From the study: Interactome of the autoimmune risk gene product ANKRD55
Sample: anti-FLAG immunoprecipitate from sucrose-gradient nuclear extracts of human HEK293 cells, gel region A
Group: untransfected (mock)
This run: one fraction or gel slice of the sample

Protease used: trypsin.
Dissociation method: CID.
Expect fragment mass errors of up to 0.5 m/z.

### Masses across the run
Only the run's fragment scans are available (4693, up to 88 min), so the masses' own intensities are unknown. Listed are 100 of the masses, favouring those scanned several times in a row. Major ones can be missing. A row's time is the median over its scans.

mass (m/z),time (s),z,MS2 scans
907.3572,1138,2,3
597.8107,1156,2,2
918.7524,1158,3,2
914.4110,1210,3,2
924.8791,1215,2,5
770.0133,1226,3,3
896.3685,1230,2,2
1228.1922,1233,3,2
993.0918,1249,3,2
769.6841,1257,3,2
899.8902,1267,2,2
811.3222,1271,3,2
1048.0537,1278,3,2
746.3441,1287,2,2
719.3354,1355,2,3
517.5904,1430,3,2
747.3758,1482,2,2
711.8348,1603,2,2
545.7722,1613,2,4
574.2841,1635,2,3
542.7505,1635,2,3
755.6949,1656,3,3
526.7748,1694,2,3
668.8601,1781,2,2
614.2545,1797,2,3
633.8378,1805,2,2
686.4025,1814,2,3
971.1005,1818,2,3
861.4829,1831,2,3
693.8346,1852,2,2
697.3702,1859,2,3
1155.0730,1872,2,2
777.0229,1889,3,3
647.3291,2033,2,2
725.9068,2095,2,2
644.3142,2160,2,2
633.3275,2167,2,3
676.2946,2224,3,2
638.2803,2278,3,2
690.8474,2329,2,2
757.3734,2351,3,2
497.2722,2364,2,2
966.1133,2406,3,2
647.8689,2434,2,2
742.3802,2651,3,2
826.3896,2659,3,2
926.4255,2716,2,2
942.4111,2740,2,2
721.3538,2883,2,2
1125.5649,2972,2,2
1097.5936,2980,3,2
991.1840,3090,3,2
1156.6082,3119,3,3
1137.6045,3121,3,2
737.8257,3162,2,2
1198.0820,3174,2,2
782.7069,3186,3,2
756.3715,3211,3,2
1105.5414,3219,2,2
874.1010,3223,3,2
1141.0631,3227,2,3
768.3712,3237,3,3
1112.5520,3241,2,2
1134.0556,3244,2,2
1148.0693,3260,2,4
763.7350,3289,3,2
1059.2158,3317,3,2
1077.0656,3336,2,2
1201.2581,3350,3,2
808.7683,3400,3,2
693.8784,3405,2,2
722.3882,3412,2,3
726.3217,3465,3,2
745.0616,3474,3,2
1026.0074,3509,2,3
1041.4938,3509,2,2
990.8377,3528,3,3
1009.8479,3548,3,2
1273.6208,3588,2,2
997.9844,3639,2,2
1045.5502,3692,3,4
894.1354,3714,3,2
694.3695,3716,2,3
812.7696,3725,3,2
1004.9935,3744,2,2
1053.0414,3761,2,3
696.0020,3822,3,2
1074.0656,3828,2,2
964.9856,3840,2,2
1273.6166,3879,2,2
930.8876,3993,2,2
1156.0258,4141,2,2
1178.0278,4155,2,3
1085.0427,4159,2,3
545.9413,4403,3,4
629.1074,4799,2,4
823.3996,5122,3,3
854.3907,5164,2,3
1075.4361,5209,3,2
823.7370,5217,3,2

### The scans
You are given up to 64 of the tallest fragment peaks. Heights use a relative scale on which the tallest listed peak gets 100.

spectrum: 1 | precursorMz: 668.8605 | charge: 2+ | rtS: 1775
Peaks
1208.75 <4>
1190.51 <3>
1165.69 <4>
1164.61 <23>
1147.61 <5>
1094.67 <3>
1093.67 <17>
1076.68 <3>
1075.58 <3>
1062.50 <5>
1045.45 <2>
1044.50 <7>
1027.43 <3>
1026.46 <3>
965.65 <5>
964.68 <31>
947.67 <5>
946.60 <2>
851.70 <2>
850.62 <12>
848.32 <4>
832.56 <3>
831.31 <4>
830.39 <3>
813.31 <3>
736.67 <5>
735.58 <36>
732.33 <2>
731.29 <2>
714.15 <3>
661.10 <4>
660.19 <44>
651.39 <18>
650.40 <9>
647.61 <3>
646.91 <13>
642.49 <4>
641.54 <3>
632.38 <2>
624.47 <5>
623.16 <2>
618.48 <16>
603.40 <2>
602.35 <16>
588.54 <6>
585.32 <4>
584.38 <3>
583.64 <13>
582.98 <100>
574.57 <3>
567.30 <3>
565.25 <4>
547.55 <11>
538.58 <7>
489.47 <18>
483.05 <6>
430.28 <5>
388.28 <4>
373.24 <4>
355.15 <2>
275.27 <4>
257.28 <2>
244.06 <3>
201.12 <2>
Assignments: [(275.27, "y2 +KK"), (388.28, "y3 +L"), (489.47, "y4 +T"), (588.54, "y5 +V"), (735.58, "y6 +F"), (850.62, "y7 +D"), (964.68, "y8 +N"), (483.05, "y8²⁺"), (1093.67, "y9 +E"), (547.55, "y9²⁺"), (1164.61, "y10 +A"), (582.98, "y10²⁺"), (618.48, "y11²⁺ +A"), (373.24, "b4"), (602.35, "b6 +ND"), (1062.50, "b10"), (257.28, "y2-H2O"), (832.56, "y7-H2O"), (946.60, "y8-H2O"), (947.67, "y8-NH3"), (1075.58, "y9-H2O"), (1076.68, "y9-NH3"), (1147.61, "y10-NH3"), (584.38, "b6-H2O"), (585.32, "b6-NH3"), (732.33, "b7-NH3"), (830.39, "b8-H2O"), (1044.50, "b10-H2O"), (660.19, "p-H2O²⁺"), (603.40, "b6 iso1"), (736.67, "y6 iso1"), (851.70, "y7 iso1"), (965.65, "y8 iso1"), (1045.45, "b10-H2O iso1"), (1094.67, "y9 iso1"), (1165.69, "y10 iso1")]
Potential peptides:
1) TAAENDFVTLKK, probability 99%

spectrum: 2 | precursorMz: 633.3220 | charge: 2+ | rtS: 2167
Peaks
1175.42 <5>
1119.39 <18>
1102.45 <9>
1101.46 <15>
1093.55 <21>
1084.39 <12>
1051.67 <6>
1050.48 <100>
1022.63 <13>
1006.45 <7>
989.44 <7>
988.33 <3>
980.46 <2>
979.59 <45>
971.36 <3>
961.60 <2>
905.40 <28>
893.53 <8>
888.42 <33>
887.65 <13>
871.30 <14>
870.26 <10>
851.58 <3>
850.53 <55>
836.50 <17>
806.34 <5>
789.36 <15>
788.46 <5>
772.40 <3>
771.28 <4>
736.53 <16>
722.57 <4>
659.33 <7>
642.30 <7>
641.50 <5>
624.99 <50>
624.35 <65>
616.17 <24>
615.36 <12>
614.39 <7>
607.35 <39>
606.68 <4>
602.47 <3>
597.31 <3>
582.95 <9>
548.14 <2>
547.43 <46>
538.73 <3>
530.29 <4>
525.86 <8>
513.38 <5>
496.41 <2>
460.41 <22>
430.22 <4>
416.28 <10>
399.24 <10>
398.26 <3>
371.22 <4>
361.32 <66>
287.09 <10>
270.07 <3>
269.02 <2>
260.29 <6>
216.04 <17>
Assignments: [(260.29, "y2 +IK"), (361.32, "y3 +T"), (460.41, "y4 +V"), (607.35, "y5 +F"), (736.53, "y6 +E"), (850.53, "y7 +N"), (979.59, "y8 +E"), (1050.48, "y9 +A"), (525.86, "y9²⁺"), (582.95, "y10²⁺ +N"), (216.04, "b2 +TN"), (287.09, "b3 +A"), (416.28, "b4 +E"), (530.29, "b5 +N"), (659.33, "b6 +E"), (806.34, "b7 +F"), (905.40, "b8 +V"), (1006.45, "b9 +T"), (1119.39, "b10 +I"), (961.60, "y8-H2O"), (269.02, "b3-H2O"), (270.07, "b3-NH3"), (398.26, "b4-H2O"), (399.24, "b4-NH3"), (642.30, "b6-NH3"), (788.46, "b7-H2O"), (789.36, "b7-NH3"), (888.42, "b8-NH3"), (988.33, "b9-H2O"), (989.44, "b9-NH3"), (1101.46, "b10-H2O"), (624.35, "p-H2O²⁺"), (851.58, "y7 iso1"), (980.46, "y8 iso1"), (1051.67, "y9 iso1"), (1102.45, "b10-H2O iso1")]
Potential peptides:
1) TNAENEFVTIK, probability 99%

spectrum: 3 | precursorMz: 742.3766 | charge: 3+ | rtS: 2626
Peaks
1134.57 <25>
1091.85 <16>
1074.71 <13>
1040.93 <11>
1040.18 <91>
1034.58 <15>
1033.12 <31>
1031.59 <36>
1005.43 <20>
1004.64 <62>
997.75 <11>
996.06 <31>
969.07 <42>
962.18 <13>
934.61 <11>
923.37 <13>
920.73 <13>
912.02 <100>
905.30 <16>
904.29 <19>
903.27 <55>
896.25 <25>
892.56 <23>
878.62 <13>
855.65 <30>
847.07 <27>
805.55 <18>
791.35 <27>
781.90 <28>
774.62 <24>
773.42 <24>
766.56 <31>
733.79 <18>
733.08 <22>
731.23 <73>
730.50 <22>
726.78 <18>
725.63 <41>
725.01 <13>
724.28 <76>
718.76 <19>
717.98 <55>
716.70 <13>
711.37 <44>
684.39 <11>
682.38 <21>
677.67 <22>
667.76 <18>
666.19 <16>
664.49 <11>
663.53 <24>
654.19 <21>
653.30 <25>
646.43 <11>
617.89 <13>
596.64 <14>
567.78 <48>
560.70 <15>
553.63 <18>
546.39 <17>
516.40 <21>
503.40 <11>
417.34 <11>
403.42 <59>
Assignments: [(403.42, "y4"), (516.40, "y5 +I"), (663.53, "y6 +F"), (791.35, "y7 +Q"), (920.73, "y8 +E"), (1034.58, "y9 +N"), (546.39, "y10²⁺ +G"), (667.76, "y12²⁺ +LE"), (892.56, "b8"), (503.40, "b9²⁺ +L"), (1134.57, "b10 +E"), (567.78, "b10²⁺"), (596.64, "b11²⁺ +G"), (653.30, "b12²⁺ +N"), (717.98, "b13²⁺ +E"), (855.65, "b15²⁺ +QF"), (912.02, "b16²⁺ +I"), (969.07, "b17²⁺ +N"), (1004.64, "b18²⁺ +A"), (1040.18, "b19²⁺ +A"), (646.43, "b6-H2O or y6-NH3")]
Potential peptides:
1) LGEHNIEVLEGNEQFINAAK, probability 99%

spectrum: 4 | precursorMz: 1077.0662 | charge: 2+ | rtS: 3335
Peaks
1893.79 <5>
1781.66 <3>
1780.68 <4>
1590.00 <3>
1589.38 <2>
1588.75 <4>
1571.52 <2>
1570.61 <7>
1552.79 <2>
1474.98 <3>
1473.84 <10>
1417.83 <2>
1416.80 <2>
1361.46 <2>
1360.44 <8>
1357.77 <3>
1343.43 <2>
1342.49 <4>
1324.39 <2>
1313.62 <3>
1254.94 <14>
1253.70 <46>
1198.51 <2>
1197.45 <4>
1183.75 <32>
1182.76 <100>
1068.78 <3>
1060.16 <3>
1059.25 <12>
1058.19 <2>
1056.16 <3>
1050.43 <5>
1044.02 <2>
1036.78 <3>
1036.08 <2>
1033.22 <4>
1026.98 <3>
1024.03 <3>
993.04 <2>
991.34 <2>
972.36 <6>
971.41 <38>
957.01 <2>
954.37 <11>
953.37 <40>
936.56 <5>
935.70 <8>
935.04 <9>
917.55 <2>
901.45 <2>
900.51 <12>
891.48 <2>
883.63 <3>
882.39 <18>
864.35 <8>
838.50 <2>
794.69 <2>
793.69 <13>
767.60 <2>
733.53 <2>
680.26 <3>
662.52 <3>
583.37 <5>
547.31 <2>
Assignments: [(583.37, "y5"), (793.69, "y7 +PL"), (1182.76, "y10 +PEY"), (1253.70, "y11 +A"), (1473.84, "y13 +GY"), (1588.75, "y14 +D"), (680.26, "b7"), (900.51, "b9 +GY"), (971.41, "b10 +A"), (1197.45, "b12 +PE"), (1360.44, "b13 +Y"), (1570.61, "b15 +PL"), (1780.68, "b17 +PL"), (1893.79, "b18 +I"), (547.31, "b6-H2O"), (882.39, "b9-H2O"), (953.37, "b10-H2O"), (1050.43, "b11-H2O"), (1342.49, "b13-H2O"), (1552.79, "b15-H2O"), (794.69, "y7 iso1"), (901.45, "b9 iso1"), (954.37, "b10-H2O iso1"), (972.36, "b10 iso1"), (1183.75, "y10 iso1"), (1198.51, "b12 iso1"), (1343.43, "b13-H2O iso1"), (1361.46, "b13 iso1"), (1474.98, "y13 iso1"), (1571.52, "b15 iso1"), (1781.66, "b17 iso1")]
Potential peptides:
1) GYATTADGYAPEYPLPLIIK, probability 99%

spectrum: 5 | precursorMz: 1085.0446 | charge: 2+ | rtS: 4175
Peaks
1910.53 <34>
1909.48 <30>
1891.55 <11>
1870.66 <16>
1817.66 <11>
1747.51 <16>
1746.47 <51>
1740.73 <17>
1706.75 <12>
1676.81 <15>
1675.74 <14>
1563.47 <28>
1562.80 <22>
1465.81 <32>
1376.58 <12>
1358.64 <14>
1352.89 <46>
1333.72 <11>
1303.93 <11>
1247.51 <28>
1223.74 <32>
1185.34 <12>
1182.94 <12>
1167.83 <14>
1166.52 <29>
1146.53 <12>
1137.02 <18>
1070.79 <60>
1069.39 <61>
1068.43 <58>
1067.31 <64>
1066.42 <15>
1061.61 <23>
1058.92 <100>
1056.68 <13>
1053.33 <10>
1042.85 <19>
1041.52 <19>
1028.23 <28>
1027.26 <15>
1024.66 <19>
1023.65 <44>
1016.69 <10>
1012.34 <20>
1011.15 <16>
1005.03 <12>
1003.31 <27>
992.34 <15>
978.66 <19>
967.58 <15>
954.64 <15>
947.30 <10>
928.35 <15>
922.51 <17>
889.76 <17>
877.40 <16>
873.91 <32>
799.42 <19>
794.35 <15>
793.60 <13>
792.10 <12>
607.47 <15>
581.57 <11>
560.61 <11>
Assignments: [(607.47, "y5"), (793.60, "y6 +E(cam)"), (922.51, "y7 +E"), (1023.65, "y8 +T"), (1223.74, "y10 +SL"), (1352.89, "y11 +E"), (1465.81, "y12 +I"), (1740.73, "y14 +M(ox)Q"), (992.34, "y16²⁺ +LE"), (1146.53, "b10"), (1247.51, "b11 +T"), (1376.58, "b12 +E"), (1562.80, "b13 +E(cam)"), (1675.74, "b14 +L"), (799.42, "b7-H2O"), (928.35, "b8-H2O"), (1358.64, "b12-H2O"), (1024.66, "y8 iso1"), (1676.81, "b14 iso1")]
Potential peptides:
1) ADLEM(ox)QIESLTEE(cam)LAYLK, probability 90%

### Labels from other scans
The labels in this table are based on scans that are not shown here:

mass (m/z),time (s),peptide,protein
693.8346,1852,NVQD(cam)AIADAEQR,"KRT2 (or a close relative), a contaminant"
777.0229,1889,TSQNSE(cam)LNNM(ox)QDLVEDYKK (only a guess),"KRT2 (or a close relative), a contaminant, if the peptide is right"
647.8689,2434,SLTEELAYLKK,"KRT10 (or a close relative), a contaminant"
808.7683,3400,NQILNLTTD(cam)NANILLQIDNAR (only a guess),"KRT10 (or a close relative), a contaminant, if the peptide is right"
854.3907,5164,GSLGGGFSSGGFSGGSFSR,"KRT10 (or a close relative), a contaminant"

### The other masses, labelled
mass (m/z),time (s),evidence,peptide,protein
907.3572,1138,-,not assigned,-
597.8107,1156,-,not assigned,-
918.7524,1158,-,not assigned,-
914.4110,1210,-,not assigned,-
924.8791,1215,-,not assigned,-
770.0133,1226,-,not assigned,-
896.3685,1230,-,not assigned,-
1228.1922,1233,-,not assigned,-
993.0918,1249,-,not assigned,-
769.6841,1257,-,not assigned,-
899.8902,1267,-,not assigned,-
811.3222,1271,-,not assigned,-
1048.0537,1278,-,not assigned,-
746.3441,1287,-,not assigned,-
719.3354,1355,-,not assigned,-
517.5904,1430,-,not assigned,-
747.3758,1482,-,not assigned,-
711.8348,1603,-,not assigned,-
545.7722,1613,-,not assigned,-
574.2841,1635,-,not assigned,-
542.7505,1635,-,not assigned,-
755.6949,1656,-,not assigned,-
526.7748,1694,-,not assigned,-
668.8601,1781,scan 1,TAAENDFVTLKK,"KRT2 (or a close relative), a contaminant"
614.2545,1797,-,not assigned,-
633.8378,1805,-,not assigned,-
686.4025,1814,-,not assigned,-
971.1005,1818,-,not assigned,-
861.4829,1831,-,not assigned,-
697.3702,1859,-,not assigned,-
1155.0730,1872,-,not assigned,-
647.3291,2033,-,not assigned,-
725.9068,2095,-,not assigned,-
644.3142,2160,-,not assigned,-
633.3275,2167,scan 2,TNAENEFVTIK,"KRT1 (or a close relative), a contaminant"
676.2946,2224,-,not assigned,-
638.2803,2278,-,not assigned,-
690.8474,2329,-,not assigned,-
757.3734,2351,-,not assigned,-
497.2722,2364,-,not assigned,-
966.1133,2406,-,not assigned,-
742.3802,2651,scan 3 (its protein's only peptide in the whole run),LGEHNIEVLEGNEQFINAAK,PRSS1 (or a close relative) (rests on one peptide)
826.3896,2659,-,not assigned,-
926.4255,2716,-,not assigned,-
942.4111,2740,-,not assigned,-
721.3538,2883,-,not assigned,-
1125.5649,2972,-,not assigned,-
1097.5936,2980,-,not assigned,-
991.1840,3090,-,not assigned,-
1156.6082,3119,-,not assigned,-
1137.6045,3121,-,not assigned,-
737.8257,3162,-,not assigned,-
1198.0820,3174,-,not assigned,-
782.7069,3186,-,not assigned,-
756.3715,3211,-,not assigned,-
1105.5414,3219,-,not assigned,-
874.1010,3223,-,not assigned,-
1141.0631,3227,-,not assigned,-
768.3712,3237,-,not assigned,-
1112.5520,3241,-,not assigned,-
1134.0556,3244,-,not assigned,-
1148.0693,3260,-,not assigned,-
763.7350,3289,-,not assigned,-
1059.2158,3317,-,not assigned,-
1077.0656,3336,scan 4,GYATTADGYAPEYPLPLIIK,"DSC1, a contaminant"
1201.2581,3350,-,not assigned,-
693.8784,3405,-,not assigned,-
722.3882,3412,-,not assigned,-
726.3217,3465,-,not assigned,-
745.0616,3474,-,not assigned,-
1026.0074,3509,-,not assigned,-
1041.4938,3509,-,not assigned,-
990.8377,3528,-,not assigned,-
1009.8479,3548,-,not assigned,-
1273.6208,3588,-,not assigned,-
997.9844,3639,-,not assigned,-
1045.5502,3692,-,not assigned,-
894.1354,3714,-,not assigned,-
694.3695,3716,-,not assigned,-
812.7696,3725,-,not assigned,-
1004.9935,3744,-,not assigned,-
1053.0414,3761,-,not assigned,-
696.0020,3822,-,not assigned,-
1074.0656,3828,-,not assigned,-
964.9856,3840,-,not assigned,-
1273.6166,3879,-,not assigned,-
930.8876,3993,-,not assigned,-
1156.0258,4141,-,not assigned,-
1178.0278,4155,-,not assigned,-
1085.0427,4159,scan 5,ADLEM(ox)QIESLTEE(cam)LAYLK,"KRT10 (or a close relative), a contaminant"
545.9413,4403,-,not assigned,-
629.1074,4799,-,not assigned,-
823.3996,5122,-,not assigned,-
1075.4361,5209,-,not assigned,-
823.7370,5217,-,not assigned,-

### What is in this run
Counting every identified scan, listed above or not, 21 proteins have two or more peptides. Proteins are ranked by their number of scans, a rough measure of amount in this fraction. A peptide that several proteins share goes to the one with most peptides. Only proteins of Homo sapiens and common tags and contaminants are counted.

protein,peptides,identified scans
"Keratin, type II cytoskeletal 1 (KRT1, P04264), a common contaminant",34,72
"Keratin, type I cytoskeletal 10 (KRT10, P13645), a common contaminant",42,68
"Keratin, type II cytoskeletal 2 epidermal (KRT2, P35908), a common contaminant",24,38
"Trypsin (P00761, Sus scrofa), a common contaminant",16,34
"Keratin, type I cytoskeletal 9 (KRT9, P35527), a common contaminant",17,28
"Keratin, type II cytoskeletal 1b (KRT77, Q7Z794), a common contaminant",12,17
"Keratin, type II cytoskeletal 5 (KRT5, P13647), a common contaminant",10,11
"Keratin, type I cytoskeletal 14 (KRT14, P02533), a common contaminant",7,9
"Filaggrin-2 (FLG2, Q5D862), a common contaminant",6,9
"Albumin (ALB, P02769, Bos taurus), a common contaminant",6,8
"Desmoplakin (DSP, P15924)",4,4
"Desmoglein-1 (DSG1, Q02413), a common contaminant",4,4
"Keratin, type I cytoskeletal 16 (KRT16, P08779), a common contaminant",3,4
"Keratin, type II cytoskeletal 78 (KRT78, Q8N1N4), a common contaminant",3,3
"Keratin, type II cytoskeletal 6A (KRT6A, P02538), a common contaminant",3,3
"Caspase-14 (CASP14, P31944), a common contaminant",3,3
"Desmocollin-1 (DSC1, Q08554), a common contaminant",2,3
"Heterogeneous nuclear ribonucleoprotein U (HNRNPU, Q00839)",2,2
"Protein-glutamine gamma-glutamyltransferase E (TGM3, Q08188)",2,2
"Glyceraldehyde-3-phosphate dehydrogenase (GAPDH, P04406)",2,2
"Dermcidin (DCD, P81605), a common contaminant",2,2